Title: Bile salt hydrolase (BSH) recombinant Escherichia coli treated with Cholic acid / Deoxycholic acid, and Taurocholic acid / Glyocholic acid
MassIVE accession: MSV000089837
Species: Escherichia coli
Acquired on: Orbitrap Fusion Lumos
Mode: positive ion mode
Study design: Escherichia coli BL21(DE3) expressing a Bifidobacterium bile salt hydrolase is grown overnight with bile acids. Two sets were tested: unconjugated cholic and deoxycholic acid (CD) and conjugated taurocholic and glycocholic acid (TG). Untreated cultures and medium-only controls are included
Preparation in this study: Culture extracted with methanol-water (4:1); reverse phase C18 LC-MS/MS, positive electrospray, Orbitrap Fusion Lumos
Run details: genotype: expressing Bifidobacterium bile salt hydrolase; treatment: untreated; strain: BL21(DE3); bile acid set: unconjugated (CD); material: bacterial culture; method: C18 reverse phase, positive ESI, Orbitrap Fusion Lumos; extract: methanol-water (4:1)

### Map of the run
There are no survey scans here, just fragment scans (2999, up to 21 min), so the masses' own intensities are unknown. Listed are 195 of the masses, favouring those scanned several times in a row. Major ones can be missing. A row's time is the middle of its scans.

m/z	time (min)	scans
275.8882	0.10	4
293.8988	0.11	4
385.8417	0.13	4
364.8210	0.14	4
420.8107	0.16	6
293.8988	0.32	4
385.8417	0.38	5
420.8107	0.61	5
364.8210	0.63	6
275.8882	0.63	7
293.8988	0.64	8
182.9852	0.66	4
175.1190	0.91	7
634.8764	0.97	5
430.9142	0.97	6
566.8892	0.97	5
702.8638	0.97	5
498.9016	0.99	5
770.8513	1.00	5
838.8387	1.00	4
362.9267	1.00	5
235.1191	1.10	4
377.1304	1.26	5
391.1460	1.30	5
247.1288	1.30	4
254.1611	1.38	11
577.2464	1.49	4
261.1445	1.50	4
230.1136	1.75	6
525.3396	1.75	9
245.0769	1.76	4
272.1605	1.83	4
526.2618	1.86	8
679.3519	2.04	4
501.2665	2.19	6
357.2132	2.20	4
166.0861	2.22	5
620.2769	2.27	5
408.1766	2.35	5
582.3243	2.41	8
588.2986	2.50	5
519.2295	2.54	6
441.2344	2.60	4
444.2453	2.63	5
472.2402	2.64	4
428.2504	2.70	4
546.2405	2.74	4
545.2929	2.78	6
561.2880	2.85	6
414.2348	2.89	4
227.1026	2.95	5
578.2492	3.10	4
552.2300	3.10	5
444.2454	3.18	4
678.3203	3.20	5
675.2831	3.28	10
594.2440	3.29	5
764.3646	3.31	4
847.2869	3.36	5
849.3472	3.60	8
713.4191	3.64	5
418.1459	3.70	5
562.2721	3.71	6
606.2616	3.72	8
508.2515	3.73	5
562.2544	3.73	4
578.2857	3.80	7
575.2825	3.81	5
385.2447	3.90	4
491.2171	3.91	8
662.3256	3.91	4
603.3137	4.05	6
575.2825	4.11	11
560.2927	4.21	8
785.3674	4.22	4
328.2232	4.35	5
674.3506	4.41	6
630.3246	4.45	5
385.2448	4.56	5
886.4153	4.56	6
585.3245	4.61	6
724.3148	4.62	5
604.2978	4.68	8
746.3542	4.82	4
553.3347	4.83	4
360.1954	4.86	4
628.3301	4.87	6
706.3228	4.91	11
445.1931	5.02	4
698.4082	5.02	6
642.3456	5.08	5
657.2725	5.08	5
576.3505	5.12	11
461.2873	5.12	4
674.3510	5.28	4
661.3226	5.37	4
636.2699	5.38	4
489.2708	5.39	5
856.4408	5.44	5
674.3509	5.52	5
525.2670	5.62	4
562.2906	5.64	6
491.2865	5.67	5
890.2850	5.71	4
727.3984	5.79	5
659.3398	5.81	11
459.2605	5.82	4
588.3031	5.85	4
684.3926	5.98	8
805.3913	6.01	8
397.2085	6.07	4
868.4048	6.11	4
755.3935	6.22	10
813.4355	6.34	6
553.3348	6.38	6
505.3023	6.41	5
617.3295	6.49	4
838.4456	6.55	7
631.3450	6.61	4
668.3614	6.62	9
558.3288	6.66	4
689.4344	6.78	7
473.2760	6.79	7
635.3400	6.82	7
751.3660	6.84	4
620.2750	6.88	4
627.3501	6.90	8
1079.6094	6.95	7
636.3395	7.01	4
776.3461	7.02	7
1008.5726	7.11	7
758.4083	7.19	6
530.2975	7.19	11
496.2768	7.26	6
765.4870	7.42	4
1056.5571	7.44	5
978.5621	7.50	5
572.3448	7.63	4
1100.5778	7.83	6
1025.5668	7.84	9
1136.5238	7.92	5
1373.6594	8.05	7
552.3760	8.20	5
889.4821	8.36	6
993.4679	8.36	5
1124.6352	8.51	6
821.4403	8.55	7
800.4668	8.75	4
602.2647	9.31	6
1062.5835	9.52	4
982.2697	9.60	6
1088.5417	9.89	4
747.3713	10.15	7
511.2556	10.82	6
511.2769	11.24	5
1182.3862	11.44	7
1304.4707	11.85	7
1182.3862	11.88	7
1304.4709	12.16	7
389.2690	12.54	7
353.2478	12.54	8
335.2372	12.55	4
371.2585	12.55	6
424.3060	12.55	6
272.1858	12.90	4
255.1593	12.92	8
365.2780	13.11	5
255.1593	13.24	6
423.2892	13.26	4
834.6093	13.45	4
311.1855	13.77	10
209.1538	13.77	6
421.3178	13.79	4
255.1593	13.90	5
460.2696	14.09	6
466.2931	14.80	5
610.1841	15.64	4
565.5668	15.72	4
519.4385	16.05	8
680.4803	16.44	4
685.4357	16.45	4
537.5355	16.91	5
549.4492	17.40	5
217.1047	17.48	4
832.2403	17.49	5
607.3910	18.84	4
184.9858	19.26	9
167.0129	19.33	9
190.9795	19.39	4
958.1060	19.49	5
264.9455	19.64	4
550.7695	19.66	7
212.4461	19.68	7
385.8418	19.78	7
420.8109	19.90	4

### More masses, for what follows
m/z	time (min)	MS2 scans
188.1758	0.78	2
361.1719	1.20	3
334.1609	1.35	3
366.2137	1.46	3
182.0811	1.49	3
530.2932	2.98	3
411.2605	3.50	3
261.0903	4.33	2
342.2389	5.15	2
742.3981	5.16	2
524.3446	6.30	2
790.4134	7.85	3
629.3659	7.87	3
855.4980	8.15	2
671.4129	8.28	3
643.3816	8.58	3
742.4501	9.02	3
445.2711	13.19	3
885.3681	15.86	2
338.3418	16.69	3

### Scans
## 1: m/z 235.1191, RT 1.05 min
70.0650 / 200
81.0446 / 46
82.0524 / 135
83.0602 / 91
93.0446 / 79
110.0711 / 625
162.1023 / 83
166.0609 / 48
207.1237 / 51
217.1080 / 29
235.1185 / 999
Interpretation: [M+H]+ of Cyclo(his-pro) (C11H14N4O2); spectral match. O=C1NC(Cc2cnc[nH]2)C(=O)N2CCCC12.
Peak assignments: 70.0650 = C4H8N+; 81.0446 = C4H5N2+; 83.0602 = C4H7N2+; 93.0446 = C5H5N2+; 110.0711 = C5H8N3+; 162.1023 = C9H12N3+; 166.0609 = C7H8N3O2+; 207.1237 = C10H15N4O+; 217.1080 = C11H13N4O+; 235.1185 = precursor

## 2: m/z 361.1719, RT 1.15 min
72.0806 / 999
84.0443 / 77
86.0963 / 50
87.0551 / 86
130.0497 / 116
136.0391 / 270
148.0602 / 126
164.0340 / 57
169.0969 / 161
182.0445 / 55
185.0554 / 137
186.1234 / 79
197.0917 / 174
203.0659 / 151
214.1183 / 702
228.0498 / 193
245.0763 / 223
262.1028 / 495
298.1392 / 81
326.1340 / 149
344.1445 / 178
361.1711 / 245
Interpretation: [M+H]+ of C14H24N4O7; a weak lead is Val-Asn-Glu, CC(C)C(N)C(=O)NC(CC(N)=O)C(=O)NC(CCC(=O)O)C(=O)O or something close to it. Estimated probability 0.60.
Peak assignments: 72.0806 = C4H10N+; 84.0443 = C4H6NO+; 86.0963 = C5H12N+; 87.0551 = C3H7N2O+; 130.0497 = C5H8NO3+; 136.0391 = C7H6NO2+; 164.0340 = C8H6NO3+; 169.0969 = C8H13N2O2+; 182.0445 = C8H8NO4+; 185.0554 = C7H9N2O4+; 186.1234 = C8H16N3O2+; 197.0917 = C9H13N2O3+; 203.0659 = C7H11N2O5+; 214.1183 = C9H16N3O3+; 228.0498 = C9H10NO6+; 245.0763 = C9H13N2O6+; 262.1028 = C9H16N3O6+; 298.1392 = C13H20N3O5+; 326.1340 = C14H20N3O6+; 344.1445 = C14H22N3O7+; 361.1711 = precursor

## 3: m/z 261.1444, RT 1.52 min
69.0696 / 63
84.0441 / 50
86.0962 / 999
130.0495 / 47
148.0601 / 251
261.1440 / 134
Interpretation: Level 2: Leu-Glu | C11H20N2O5 | [M+H]+ | CC(C)CC(N)C(=O)NC(CCC(=O)O)C(=O)O Alternative with the same formula: Isoleucylglutamate (CCC(C)C(N)C(=O)NC(CCC(=O)O)C(=O)O).
Peak assignments: 69.0696 = C5H9+; 84.0441 = C4H6NO+; 86.0962 = C5H12N+; 130.0495 = C5H8NO3+; 261.1440 = precursor

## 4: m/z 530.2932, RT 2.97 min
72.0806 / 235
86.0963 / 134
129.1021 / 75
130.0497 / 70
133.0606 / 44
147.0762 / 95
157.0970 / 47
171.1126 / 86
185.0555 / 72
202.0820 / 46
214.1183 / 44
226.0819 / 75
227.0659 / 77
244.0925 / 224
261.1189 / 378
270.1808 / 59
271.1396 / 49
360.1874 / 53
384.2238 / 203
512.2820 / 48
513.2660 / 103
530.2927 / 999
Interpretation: [M+H]+ of C22H39N7O8; a weak lead is CCC(C)C(N)C(=O)NCC(=O)NC(C(=O)NC(CC(N)=O)C(=O)NC(CCC(N)=O)C(=O)O)C(C)C or something close to it. Estimated probability 0.51.
Peak assignments: 72.0806 = C4H10N+; 86.0963 = C5H12N+; 129.1021 = C6H13N2O+; 130.0497 = C5H8NO3+; 133.0606 = C4H9N2O3+; 147.0762 = C5H11N2O3+; 157.0970 = C7H13N2O2+; 171.1126 = C8H15N2O2+; 185.0555 = C7H9N2O4+; 202.0820 = C7H12N3O4+; 214.1183 = C9H16N3O3+; 226.0819 = C9H12N3O4+; 227.0659 = C9H11N2O5+; 244.0925 = C9H14N3O5+; 261.1189 = C9H17N4O5+; 270.1808 = C13H24N3O3+; 271.1396 = C11H19N4O4+; 360.1874 = C14H26N5O6+; 384.2238 = C17H30N5O5+; 512.2820 = C22H38N7O7+; 513.2660 = C22H37N6O8+; 530.2927 = precursor
Structure candidates for C22H39N7O8 [M+H]+, most likely first: 11% CCC(C)C(N)C(=O)NCC(=O)NC(C(=O)NC(CC(N)=O)C(=O)NC(CCC(N)=O)C(=O)O)C(C)C; 3% CC(C)CC(N)C(=O)NCC(=O)NC(C(=O)NC(CC(N)=O)C(=O)NC(CCC(N)=O)C(=O)O)C(C)C (in silico); 86% not listed

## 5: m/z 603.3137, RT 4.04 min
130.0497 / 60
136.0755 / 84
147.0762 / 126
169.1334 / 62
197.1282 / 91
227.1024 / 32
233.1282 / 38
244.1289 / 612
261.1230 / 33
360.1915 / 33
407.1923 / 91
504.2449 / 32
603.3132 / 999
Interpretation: Likely CC(C)C(N)C(=O)N1CCCC1C(=O)NC(Cc1ccc(O)cc1)C(=O)N1CCCC1C(=O)NC(CCC(N)=O)C(=O)O or a close isomer (C29H42N6O8, [M+H]+). Estimated probability 0.78.
Peak assignments: 130.0497 = C5H8NO3+; 136.0755 = C8H10NO+; 147.0762 = C5H11N2O3+; 169.1334 = C9H17N2O+; 197.1282 = C10H17N2O2+; 227.1024 = C10H15N2O4+; 233.1282 = C13H17N2O2+; 244.1289 = C10H18N3O4+; 261.1230 = C14H17N2O3+; 360.1915 = C19H26N3O4+; 407.1923 = C19H27N4O6+; 504.2449 = C24H34N5O7+; 603.3132 = precursor

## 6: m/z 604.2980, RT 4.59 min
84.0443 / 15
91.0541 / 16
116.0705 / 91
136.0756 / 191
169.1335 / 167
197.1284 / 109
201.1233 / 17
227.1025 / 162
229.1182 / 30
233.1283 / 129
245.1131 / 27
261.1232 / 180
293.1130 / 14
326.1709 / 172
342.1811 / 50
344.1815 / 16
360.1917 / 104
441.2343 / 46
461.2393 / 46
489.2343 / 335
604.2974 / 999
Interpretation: Likely beta-casochemotide-1, CC(C)C(NC(=O)C1CCCN1C(=O)C(N)Cc1ccc(O)cc1)C(=O)NC(CCC(=O)O)C(=O)N1CCCC1C(=O)O or a close isomer (C29H41N5O9, [M+H]+). Estimated probability 0.79. Class: Polypeptides.
Peak assignments: 84.0443 = C4H6NO+; 91.0541 = C7H7+; 116.0705 = C5H10NO2+; 136.0756 = C8H10NO+; 169.1335 = C9H17N2O+; 197.1284 = C10H17N2O2+; 201.1233 = C9H17N2O3+; 227.1025 = C10H15N2O4+; 229.1182 = C10H17N2O4+; 233.1283 = C13H17N2O2+; 245.1131 = C10H17N2O5+; 261.1232 = C14H17N2O3+; 293.1130 = C14H17N2O5+; 326.1709 = C15H24N3O5+; 342.1811 = C19H24N3O3+; 344.1815 = C15H26N3O6+; 360.1917 = C19H26N3O4+; 441.2343 = C20H33N4O7+; 461.2393 = C23H33N4O6+; 489.2343 = C24H33N4O7+; 604.2974 = precursor

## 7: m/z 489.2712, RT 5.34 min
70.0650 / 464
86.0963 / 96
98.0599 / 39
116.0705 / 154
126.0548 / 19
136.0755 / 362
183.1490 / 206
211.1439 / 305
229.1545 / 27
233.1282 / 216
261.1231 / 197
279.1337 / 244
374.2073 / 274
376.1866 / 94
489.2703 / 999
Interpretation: [M+H]+ of C25H36N4O6; a weak lead is CC(C)CC(N)C(=O)N1CCCC1C(=O)NC(Cc1ccc(O)cc1)C(=O)N1CCCC1C(=O)O or something close to it. Estimated probability 0.67. Class: Polypeptides.
Peak assignments: 70.0650 = C4H8N+; 86.0963 = C5H12N+; 98.0599 = C5H8NO+; 116.0705 = C5H10NO2+; 126.0548 = C6H8NO2+; 136.0755 = C8H10NO+; 183.1490 = C10H19N2O+; 211.1439 = C11H19N2O2+; 229.1545 = C11H21N2O3+; 233.1282 = C13H17N2O2+; 261.1231 = C14H17N2O3+; 279.1337 = C14H19N2O4+; 374.2073 = C20H28N3O4+; 376.1866 = C19H26N3O5+; 489.2703 = precursor

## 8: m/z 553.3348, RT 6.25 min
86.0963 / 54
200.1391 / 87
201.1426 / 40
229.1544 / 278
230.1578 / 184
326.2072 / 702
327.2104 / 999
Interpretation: [M+H]+ of C26H44N6O7; a weak lead is CCC(C)C(NC(=O)C(N)CC(N)=O)C(=O)N1CCCC1C(=O)N1CCCC1C(=O)NC(CC(C)C)C(=O)O or something close to it. Estimated probability 0.53.
Peak assignments: 86.0963 = C5H12N+; 200.1391 = C9H18N3O2+; 229.1544 = C11H21N2O3+; 326.2072 = C16H28N3O4+

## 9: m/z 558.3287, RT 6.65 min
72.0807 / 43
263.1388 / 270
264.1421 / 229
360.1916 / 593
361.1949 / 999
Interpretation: Likely CC(C)C(N)C(=O)NC(C(=O)N1CCCC1C(=O)N1CCCC1C(=O)NC(Cc1ccccc1)C(=O)O)C(C)C or a close isomer (C29H43N5O6, [M+H]+). Estimated probability 0.77. Class: Polypeptides.
Peak assignments: 72.0807 = C4H10N+; 263.1388 = C14H19N2O3+; 360.1916 = C19H26N3O4+; 361.1949 = C14H27N5O6+•

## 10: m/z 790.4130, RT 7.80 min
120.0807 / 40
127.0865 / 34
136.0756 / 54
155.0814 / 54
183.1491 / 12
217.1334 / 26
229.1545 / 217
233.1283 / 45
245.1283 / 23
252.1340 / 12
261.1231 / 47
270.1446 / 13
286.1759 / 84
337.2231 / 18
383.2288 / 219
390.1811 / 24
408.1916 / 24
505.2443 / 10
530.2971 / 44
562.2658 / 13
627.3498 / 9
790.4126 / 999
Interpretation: Likely CCC(C)C(NC(=O)C1CCCN1C(=O)CNC(=O)C1CCCN1C(=O)C(Cc1ccccc1)NC(=O)C1CCCN1C(=O)C(N)Cc1ccc(O)cc1)C(=O)O or a close isomer (C41H55N7O9, [M+H]+). Estimated probability 0.72.
Peak assignments: 120.0807 = C8H10N+; 127.0865 = C6H11N2O+; 136.0756 = C8H10NO+; 155.0814 = C7H11N2O2+; 183.1491 = C10H19N2O+; 217.1334 = C13H17N2O+; 229.1545 = C11H21N2O3+; 233.1283 = C13H17N2O2+; 245.1283 = C14H17N2O2+; 252.1340 = C12H18N3O3+; 261.1231 = C14H17N2O3+; 270.1446 = C12H20N3O4+; 286.1759 = C13H24N3O4+; 337.2231 = C17H29N4O3+; 383.2288 = C18H31N4O5+; 390.1811 = C23H24N3O3+; 505.2443 = C28H33N4O5+; 530.2971 = C27H40N5O6+; 562.2658 = C30H36N5O6+; 627.3498 = C32H47N6O7+; 790.4126 = precursor

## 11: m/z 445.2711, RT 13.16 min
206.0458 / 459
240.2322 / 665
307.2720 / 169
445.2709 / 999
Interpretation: Likely CCCCCCCCCCCC(=O)NCCC[N+](C)(C)CC(O)CS(=O)(=O)[O-] or a close isomer (C20H42N2O5S, [M+Na]+). Estimated probability 0.78. Class: Fatty Acyls.
Peak assignments: 206.0458 = C5H13NNaO4S+; 240.2322 = C15H30NO+; 307.2720 = C17H36N2NaO+; 445.2709 = precursor

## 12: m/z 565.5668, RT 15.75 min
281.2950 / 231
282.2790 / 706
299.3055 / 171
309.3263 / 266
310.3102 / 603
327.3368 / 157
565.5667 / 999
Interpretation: Likely N-[2-(hexadecanoylamino)ethyl]octadecanamide, CCCCCCCCCCCCCCCCCC(=O)NCCNC(=O)CCCCCCCCCCCCCCC or a close isomer (C36H72N2O2, [M+H]+). Estimated probability 0.73. Class: Fatty Acyls.
Peak assignments: 281.2950 = C18H37N2+; 282.2790 = C18H36NO+; 299.3055 = C18H39N2O+; 309.3263 = C20H41N2+; 310.3102 = C20H40NO+; 327.3368 = C20H43N2O+; 565.5667 = precursor

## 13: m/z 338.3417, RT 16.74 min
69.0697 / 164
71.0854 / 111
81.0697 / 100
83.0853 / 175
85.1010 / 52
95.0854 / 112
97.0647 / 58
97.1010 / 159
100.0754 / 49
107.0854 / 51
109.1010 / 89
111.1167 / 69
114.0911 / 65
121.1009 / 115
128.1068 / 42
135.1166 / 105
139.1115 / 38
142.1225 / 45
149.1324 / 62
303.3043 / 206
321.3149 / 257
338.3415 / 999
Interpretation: C22H43NO, seen as [M+H]+: FA 22:1 amide.
Peak assignments: 69.0697 = C5H9+; 71.0854 = C5H11+; 81.0697 = C6H9+; 83.0853 = C6H11+; 85.1010 = C6H13+; 95.0854 = C7H11+; 97.0647 = C6H9O+; 97.1010 = C7H13+; 100.0754 = C5H10NO+; 107.0854 = C8H11+; 109.1010 = C8H13+; 111.1167 = C8H15+; 114.0911 = C6H12NO+; 121.1009 = C9H13+; 128.1068 = C7H14NO+; 135.1166 = C10H15+; 139.1115 = C9H15O+; 142.1225 = C8H16NO+; 149.1324 = C11H17+; 303.3043 = C22H39+; 321.3149 = C22H41O+; 338.3415 = precursor

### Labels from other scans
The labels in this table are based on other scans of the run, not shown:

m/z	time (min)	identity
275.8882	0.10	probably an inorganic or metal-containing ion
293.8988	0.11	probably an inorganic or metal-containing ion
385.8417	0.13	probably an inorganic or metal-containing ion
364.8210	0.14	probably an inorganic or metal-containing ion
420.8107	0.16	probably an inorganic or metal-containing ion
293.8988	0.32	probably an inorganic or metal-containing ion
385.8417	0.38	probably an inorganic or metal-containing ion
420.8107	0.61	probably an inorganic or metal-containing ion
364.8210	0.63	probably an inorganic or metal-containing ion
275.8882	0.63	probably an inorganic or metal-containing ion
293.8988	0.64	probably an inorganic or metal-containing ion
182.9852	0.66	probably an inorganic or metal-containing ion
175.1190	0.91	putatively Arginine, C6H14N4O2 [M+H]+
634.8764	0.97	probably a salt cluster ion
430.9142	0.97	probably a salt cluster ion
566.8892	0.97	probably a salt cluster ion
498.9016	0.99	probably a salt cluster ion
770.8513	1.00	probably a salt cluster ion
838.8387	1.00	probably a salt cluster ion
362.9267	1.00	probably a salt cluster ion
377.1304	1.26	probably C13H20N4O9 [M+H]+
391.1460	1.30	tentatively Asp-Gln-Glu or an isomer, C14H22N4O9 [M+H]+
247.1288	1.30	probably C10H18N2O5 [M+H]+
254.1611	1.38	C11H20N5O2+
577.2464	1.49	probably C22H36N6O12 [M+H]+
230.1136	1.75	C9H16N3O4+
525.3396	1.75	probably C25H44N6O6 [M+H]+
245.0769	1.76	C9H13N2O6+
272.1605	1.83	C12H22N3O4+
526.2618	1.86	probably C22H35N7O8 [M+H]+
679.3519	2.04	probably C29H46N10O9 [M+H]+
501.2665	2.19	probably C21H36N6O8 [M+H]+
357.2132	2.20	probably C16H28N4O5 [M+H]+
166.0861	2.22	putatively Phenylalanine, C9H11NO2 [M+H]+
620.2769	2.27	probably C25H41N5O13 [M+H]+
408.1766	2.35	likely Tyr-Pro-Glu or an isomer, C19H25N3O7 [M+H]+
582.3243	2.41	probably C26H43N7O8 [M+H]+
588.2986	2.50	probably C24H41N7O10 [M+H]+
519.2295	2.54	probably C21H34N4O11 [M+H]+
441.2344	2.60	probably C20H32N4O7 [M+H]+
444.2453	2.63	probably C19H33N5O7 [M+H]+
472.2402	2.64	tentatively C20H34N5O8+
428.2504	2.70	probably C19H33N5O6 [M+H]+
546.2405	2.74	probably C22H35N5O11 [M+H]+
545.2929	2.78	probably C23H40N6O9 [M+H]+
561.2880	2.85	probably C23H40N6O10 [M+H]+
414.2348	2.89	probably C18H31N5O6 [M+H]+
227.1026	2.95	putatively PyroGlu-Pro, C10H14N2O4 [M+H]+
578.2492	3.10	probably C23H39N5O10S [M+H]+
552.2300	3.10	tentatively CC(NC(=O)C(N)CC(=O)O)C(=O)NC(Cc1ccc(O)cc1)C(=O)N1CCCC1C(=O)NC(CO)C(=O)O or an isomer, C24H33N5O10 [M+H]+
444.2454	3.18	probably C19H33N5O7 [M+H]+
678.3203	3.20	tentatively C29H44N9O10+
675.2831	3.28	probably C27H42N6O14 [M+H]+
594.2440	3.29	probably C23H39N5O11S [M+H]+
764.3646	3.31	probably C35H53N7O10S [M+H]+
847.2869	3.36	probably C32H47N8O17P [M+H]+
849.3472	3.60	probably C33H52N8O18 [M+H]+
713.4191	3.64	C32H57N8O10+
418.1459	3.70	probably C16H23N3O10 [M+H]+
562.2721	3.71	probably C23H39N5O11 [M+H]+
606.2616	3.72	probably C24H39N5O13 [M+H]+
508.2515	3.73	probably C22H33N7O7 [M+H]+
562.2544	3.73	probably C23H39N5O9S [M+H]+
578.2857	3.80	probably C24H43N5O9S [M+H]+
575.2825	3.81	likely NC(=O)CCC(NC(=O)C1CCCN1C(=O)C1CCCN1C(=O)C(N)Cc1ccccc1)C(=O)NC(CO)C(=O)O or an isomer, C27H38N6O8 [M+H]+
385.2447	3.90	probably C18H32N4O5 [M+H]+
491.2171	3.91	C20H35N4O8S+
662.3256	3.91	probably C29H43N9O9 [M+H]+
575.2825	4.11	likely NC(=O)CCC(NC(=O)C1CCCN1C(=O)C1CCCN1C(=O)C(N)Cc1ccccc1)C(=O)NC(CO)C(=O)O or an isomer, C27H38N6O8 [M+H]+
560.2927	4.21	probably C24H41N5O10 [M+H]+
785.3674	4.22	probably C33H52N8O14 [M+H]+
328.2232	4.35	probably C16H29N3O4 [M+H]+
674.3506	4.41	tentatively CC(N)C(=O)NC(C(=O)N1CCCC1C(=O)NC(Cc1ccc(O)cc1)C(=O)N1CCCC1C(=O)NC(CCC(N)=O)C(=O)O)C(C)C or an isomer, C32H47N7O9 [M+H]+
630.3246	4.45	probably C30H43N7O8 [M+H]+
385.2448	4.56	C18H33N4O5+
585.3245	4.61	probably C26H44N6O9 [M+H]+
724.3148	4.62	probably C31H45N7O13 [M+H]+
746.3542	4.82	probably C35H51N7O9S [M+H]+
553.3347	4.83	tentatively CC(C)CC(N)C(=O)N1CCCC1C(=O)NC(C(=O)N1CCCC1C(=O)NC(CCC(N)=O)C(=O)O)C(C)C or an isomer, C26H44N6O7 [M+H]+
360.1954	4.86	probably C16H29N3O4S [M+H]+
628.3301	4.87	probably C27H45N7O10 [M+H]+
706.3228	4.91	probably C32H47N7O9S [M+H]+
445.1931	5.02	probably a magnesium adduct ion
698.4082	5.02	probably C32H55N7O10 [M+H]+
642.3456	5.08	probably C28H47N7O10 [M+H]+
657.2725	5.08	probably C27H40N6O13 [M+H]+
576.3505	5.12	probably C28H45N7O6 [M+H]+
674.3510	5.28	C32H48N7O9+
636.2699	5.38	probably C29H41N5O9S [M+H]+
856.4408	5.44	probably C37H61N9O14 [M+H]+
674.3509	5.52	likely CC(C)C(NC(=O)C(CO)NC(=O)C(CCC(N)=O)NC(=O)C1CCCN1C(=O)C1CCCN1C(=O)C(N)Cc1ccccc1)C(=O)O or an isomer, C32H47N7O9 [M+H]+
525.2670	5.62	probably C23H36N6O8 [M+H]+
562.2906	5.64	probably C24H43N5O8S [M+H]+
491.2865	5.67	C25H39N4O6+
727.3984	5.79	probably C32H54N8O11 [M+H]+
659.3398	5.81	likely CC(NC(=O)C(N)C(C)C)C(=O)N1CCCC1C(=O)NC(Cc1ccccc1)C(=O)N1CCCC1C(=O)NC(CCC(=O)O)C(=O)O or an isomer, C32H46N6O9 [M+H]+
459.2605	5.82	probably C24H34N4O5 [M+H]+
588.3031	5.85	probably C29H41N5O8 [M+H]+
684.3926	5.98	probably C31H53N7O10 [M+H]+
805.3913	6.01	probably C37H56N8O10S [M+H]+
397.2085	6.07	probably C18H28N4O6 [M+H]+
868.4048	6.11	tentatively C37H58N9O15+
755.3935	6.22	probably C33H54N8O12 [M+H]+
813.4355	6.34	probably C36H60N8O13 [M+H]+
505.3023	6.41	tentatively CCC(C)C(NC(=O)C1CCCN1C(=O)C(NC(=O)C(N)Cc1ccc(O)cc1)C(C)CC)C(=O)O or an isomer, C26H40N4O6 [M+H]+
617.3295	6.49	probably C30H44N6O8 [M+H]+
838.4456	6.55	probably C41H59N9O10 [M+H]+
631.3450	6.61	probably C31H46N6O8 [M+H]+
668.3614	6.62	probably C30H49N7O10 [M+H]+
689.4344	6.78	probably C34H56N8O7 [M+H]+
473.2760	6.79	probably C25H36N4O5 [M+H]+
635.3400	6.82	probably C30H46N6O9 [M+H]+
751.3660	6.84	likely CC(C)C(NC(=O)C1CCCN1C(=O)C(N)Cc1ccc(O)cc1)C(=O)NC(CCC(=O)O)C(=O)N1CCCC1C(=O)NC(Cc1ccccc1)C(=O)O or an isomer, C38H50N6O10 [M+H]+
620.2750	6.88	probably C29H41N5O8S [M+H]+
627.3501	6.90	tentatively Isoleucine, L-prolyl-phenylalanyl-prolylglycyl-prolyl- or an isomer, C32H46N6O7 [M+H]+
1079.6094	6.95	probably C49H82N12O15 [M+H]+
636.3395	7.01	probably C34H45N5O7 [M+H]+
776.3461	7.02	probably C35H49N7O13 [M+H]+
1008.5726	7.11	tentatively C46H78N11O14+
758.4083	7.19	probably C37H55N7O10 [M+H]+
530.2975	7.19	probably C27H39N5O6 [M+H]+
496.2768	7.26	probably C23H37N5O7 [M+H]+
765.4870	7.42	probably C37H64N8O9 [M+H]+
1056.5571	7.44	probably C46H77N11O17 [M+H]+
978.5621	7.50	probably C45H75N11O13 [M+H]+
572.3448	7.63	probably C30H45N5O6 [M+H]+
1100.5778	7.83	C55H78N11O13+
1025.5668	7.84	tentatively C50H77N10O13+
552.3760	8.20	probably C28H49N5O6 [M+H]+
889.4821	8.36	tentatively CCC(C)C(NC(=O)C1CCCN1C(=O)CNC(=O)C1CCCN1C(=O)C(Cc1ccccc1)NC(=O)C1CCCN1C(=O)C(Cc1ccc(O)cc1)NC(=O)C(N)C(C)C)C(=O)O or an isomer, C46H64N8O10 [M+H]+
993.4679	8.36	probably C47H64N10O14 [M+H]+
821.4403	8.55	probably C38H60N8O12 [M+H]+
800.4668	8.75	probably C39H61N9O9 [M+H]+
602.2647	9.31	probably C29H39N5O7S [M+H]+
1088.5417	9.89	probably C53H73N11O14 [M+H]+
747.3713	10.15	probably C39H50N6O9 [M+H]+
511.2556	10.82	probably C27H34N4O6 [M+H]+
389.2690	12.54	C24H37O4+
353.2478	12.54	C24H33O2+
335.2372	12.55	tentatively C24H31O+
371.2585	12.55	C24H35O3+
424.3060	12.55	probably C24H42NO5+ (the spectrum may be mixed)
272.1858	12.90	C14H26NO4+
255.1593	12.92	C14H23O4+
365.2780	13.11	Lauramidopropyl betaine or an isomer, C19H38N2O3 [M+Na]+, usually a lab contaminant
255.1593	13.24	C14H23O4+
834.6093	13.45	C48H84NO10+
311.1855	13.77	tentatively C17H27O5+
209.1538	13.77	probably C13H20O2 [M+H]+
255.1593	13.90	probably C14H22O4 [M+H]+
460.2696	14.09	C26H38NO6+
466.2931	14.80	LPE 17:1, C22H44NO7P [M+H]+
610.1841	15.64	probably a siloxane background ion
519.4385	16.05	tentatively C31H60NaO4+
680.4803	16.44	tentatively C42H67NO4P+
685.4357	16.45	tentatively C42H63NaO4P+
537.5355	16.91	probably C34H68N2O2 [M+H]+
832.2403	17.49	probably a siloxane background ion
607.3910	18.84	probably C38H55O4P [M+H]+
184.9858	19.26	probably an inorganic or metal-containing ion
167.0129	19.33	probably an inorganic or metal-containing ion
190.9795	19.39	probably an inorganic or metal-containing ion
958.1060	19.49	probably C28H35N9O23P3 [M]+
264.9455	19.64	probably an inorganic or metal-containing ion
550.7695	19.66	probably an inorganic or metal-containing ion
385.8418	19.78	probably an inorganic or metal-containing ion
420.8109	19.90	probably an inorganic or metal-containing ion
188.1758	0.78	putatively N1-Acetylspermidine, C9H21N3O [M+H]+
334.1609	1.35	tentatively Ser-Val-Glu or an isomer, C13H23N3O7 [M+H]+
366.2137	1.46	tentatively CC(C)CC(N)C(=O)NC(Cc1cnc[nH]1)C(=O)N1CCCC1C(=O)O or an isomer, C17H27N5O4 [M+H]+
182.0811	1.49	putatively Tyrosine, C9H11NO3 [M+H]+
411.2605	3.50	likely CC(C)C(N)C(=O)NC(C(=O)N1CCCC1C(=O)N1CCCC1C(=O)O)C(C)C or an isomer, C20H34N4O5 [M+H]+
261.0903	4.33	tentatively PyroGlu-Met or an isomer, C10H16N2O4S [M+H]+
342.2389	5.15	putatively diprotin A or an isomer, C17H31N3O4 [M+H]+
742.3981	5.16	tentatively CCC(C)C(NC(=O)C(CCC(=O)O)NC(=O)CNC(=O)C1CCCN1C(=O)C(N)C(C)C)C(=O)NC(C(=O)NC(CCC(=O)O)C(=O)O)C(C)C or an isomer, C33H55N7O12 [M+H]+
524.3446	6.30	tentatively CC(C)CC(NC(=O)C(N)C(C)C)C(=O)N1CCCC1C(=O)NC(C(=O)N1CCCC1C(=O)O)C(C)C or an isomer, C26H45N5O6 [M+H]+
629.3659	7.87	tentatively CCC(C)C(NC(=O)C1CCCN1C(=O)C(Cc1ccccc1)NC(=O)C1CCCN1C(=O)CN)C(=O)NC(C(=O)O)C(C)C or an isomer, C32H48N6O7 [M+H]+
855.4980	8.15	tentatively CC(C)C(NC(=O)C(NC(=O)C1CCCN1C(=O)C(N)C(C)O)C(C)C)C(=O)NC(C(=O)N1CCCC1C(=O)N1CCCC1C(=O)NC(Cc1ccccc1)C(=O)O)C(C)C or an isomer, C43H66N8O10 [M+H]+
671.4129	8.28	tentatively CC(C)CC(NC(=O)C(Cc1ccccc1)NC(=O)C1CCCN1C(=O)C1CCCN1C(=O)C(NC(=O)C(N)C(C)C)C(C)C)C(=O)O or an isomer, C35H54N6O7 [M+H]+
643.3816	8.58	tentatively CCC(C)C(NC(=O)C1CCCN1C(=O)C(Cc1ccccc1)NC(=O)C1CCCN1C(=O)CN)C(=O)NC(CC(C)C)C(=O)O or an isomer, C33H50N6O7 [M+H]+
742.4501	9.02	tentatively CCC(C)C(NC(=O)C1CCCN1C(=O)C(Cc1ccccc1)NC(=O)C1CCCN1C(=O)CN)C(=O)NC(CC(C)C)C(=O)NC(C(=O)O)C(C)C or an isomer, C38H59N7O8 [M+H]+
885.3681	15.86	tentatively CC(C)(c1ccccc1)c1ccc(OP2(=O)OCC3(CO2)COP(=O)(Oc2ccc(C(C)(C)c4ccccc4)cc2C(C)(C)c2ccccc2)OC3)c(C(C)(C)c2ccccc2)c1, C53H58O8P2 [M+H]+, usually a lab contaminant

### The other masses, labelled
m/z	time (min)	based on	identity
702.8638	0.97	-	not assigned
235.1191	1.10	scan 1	putatively Cyclo(his-pro), C11H14N4O2 [M+H]+
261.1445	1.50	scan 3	putatively Leu-Glu or an isomer, C11H20N2O5 [M+H]+
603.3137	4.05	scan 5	likely CC(C)C(N)C(=O)N1CCCC1C(=O)NC(Cc1ccc(O)cc1)C(=O)N1CCCC1C(=O)NC(CCC(N)=O)C(=O)O or an isomer, C29H42N6O8 [M+H]+
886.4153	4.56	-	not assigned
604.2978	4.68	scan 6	likely beta-casochemotide-1 or an isomer, C29H41N5O9 [M+H]+
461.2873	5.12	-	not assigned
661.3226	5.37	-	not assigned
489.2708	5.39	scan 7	tentatively CC(C)CC(N)C(=O)N1CCCC1C(=O)NC(Cc1ccc(O)cc1)C(=O)N1CCCC1C(=O)O or an isomer, C25H36N4O6 [M+H]+
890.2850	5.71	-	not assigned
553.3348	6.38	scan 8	tentatively CCC(C)C(NC(=O)C(N)CC(N)=O)C(=O)N1CCCC1C(=O)N1CCCC1C(=O)NC(CC(C)C)C(=O)O or an isomer, C26H44N6O7 [M+H]+
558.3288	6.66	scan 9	likely CC(C)C(N)C(=O)NC(C(=O)N1CCCC1C(=O)N1CCCC1C(=O)NC(Cc1ccccc1)C(=O)O)C(C)C or an isomer, C29H43N5O6 [M+H]+
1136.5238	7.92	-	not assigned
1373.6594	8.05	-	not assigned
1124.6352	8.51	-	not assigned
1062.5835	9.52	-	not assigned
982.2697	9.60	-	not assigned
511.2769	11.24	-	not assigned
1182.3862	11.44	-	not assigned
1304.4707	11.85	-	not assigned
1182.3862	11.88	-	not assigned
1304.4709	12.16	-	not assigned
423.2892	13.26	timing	probably [M+H]+ of the molecule that gives 445.2711 (C20H42N2O5S), usually a lab contaminant
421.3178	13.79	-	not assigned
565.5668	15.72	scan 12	likely N-[2-(hexadecanoylamino)ethyl]octadecanamide or an isomer, C36H72N2O2 [M+H]+, usually a lab contaminant
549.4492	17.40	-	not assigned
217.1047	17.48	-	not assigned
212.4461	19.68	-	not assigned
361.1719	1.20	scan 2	tentatively Val-Asn-Glu or an isomer, C14H24N4O7 [M+H]+
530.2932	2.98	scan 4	tentatively CCC(C)C(N)C(=O)NCC(=O)NC(C(=O)NC(CC(N)=O)C(=O)NC(CCC(N)=O)C(=O)O)C(C)C or an isomer, C22H39N7O8 [M+H]+
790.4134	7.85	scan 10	likely CCC(C)C(NC(=O)C1CCCN1C(=O)CNC(=O)C1CCCN1C(=O)C(Cc1ccccc1)NC(=O)C1CCCN1C(=O)C(N)Cc1ccc(O)cc1)C(=O)O or an isomer, C41H55N7O9 [M+H]+
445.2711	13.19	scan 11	likely CCCCCCCCCCCC(=O)NCCC[N+](C)(C)CC(O)CS(=O)(=O)[O-] or an isomer, C20H42N2O5S [M+Na]+, usually a lab contaminant
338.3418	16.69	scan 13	putatively FA 22:1 amide, C22H43NO [M+H]+, usually a lab contaminant

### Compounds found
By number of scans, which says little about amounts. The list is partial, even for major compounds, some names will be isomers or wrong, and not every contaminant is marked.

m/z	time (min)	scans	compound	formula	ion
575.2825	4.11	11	likely NC(=O)CCC(NC(=O)C1CCCN1C(=O)C1CCCN1C(=O)C(N)Cc1ccccc1)C(=O)NC(CO)C(=O)O or an isomer	C27H38N6O8	[M+H]+
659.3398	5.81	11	likely CC(NC(=O)C(N)C(C)C)C(=O)N1CCCC1C(=O)NC(Cc1ccccc1)C(=O)N1CCCC1C(=O)NC(CCC(=O)O)C(=O)O or an isomer	C32H46N6O9	[M+H]+
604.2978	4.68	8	likely beta-casochemotide-1 or an isomer	C29H41N5O9	[M+H]+
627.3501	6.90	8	tentatively Isoleucine, L-prolyl-phenylalanyl-prolylglycyl-prolyl- or an isomer	C32H46N6O7	[M+H]+
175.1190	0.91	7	putatively Arginine	C6H14N4O2	[M+H]+
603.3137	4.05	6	likely CC(C)C(N)C(=O)N1CCCC1C(=O)NC(Cc1ccc(O)cc1)C(=O)N1CCCC1C(=O)NC(CCC(N)=O)C(=O)O or an isomer	C29H42N6O8	[M+H]+
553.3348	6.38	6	tentatively CCC(C)C(NC(=O)C(N)CC(N)=O)C(=O)N1CCCC1C(=O)N1CCCC1C(=O)NC(CC(C)C)C(=O)O or an isomer	C26H44N6O7	[M+H]+
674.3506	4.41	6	tentatively CC(N)C(=O)NC(C(=O)N1CCCC1C(=O)NC(Cc1ccc(O)cc1)C(=O)N1CCCC1C(=O)NC(CCC(N)=O)C(=O)O)C(C)C or an isomer	C32H47N7O9	[M+H]+
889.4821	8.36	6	tentatively CCC(C)C(NC(=O)C1CCCN1C(=O)CNC(=O)C1CCCN1C(=O)C(Cc1ccccc1)NC(=O)C1CCCN1C(=O)C(Cc1ccc(O)cc1)NC(=O)C(N)C(C)C)C(=O)O or an isomer	C46H64N8O10	[M+H]+
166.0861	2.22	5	putatively Phenylalanine	C9H11NO2	[M+H]+
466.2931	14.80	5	LPE 17:1	C22H44NO7P	[M+H]+
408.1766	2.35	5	likely Tyr-Pro-Glu or an isomer	C19H25N3O7	[M+H]+
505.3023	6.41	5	tentatively CCC(C)C(NC(=O)C1CCCN1C(=O)C(NC(=O)C(N)Cc1ccc(O)cc1)C(C)CC)C(=O)O or an isomer	C26H40N4O6	[M+H]+
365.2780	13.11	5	Lauramidopropyl betaine or an isomer, usually a lab contaminant	C19H38N2O3	[M+Na]+
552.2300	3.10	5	tentatively CC(NC(=O)C(N)CC(=O)O)C(=O)NC(Cc1ccc(O)cc1)C(=O)N1CCCC1C(=O)NC(CO)C(=O)O or an isomer	C24H33N5O10	[M+H]+
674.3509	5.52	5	likely CC(C)C(NC(=O)C(CO)NC(=O)C(CCC(N)=O)NC(=O)C1CCCN1C(=O)C1CCCN1C(=O)C(N)Cc1ccccc1)C(=O)O or an isomer	C32H47N7O9	[M+H]+
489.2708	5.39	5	tentatively CC(C)CC(N)C(=O)N1CCCC1C(=O)NC(Cc1ccc(O)cc1)C(=O)N1CCCC1C(=O)O or an isomer	C25H36N4O6	[M+H]+
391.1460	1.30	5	tentatively Asp-Gln-Glu or an isomer	C14H22N4O9	[M+H]+
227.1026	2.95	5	putatively PyroGlu-Pro	C10H14N2O4	[M+H]+
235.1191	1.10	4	putatively Cyclo(his-pro)	C11H14N4O2	[M+H]+
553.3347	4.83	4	tentatively CC(C)CC(N)C(=O)N1CCCC1C(=O)NC(C(=O)N1CCCC1C(=O)NC(CCC(N)=O)C(=O)O)C(C)C or an isomer	C26H44N6O7	[M+H]+
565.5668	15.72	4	likely N-[2-(hexadecanoylamino)ethyl]octadecanamide or an isomer, usually a lab contaminant	C36H72N2O2	[M+H]+
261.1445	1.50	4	putatively Leu-Glu or an isomer	C11H20N2O5	[M+H]+
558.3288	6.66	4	likely CC(C)C(N)C(=O)NC(C(=O)N1CCCC1C(=O)N1CCCC1C(=O)NC(Cc1ccccc1)C(=O)O)C(C)C or an isomer	C29H43N5O6	[M+H]+
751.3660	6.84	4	likely CC(C)C(NC(=O)C1CCCN1C(=O)C(N)Cc1ccc(O)cc1)C(=O)NC(CCC(=O)O)C(=O)N1CCCC1C(=O)NC(Cc1ccccc1)C(=O)O or an isomer	C38H50N6O10	[M+H]+
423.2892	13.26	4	likely CCCCCCCCCCCC(=O)NCCC[N+](C)(C)CC(O)CS(=O)(=O)[O-] or an isomer, usually a lab contaminant	C20H42N2O5S	probably [M+H]+
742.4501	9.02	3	tentatively CCC(C)C(NC(=O)C1CCCN1C(=O)C(Cc1ccccc1)NC(=O)C1CCCN1C(=O)CN)C(=O)NC(CC(C)C)C(=O)NC(C(=O)O)C(C)C or an isomer	C38H59N7O8	[M+H]+
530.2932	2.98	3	tentatively CCC(C)C(N)C(=O)NCC(=O)NC(C(=O)NC(CC(N)=O)C(=O)NC(CCC(N)=O)C(=O)O)C(C)C or an isomer	C22H39N7O8	[M+H]+
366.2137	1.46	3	tentatively CC(C)CC(N)C(=O)NC(Cc1cnc[nH]1)C(=O)N1CCCC1C(=O)O or an isomer	C17H27N5O4	[M+H]+
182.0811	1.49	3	putatively Tyrosine	C9H11NO3	[M+H]+
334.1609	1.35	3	tentatively Ser-Val-Glu or an isomer	C13H23N3O7	[M+H]+
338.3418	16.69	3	putatively FA 22:1 amide, usually a lab contaminant	C22H43NO	[M+H]+
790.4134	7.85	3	likely CCC(C)C(NC(=O)C1CCCN1C(=O)CNC(=O)C1CCCN1C(=O)C(Cc1ccccc1)NC(=O)C1CCCN1C(=O)C(N)Cc1ccc(O)cc1)C(=O)O or an isomer	C41H55N7O9	[M+H]+
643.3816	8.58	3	tentatively CCC(C)C(NC(=O)C1CCCN1C(=O)C(Cc1ccccc1)NC(=O)C1CCCN1C(=O)CN)C(=O)NC(CC(C)C)C(=O)O or an isomer	C33H50N6O7	[M+H]+
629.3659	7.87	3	tentatively CCC(C)C(NC(=O)C1CCCN1C(=O)C(Cc1ccccc1)NC(=O)C1CCCN1C(=O)CN)C(=O)NC(C(=O)O)C(C)C or an isomer	C32H48N6O7	[M+H]+
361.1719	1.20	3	tentatively Val-Asn-Glu or an isomer	C14H24N4O7	[M+H]+
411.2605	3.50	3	likely CC(C)C(N)C(=O)NC(C(=O)N1CCCC1C(=O)N1CCCC1C(=O)O)C(C)C or an isomer	C20H34N4O5	[M+H]+
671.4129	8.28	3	tentatively CC(C)CC(NC(=O)C(Cc1ccccc1)NC(=O)C1CCCN1C(=O)C1CCCN1C(=O)C(NC(=O)C(N)C(C)C)C(C)C)C(=O)O or an isomer	C35H54N6O7	[M+H]+
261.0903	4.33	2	tentatively PyroGlu-Met or an isomer	C10H16N2O4S	[M+H]+
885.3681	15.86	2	tentatively CC(C)(c1ccccc1)c1ccc(OP2(=O)OCC3(CO2)COP(=O)(Oc2ccc(C(C)(C)c4ccccc4)cc2C(C)(C)c2ccccc2)OC3)c(C(C)(C)c2ccccc2)c1, usually a lab contaminant	C53H58O8P2	[M+H]+
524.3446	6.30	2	tentatively CC(C)CC(NC(=O)C(N)C(C)C)C(=O)N1CCCC1C(=O)NC(C(=O)N1CCCC1C(=O)O)C(C)C or an isomer	C26H45N5O6	[M+H]+
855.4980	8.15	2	tentatively CC(C)C(NC(=O)C(NC(=O)C1CCCN1C(=O)C(N)C(C)O)C(C)C)C(=O)NC(C(=O)N1CCCC1C(=O)N1CCCC1C(=O)NC(Cc1ccccc1)C(=O)O)C(C)C or an isomer	C43H66N8O10	[M+H]+
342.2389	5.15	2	putatively diprotin A or an isomer	C17H31N3O4	[M+H]+
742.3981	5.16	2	tentatively CCC(C)C(NC(=O)C(CCC(=O)O)NC(=O)CNC(=O)C1CCCN1C(=O)C(N)C(C)C)C(=O)NC(C(=O)NC(CCC(=O)O)C(=O)O)C(C)C or an isomer	C33H55N7O12	[M+H]+
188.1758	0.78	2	putatively N1-Acetylspermidine	C9H21N3O	[M+H]+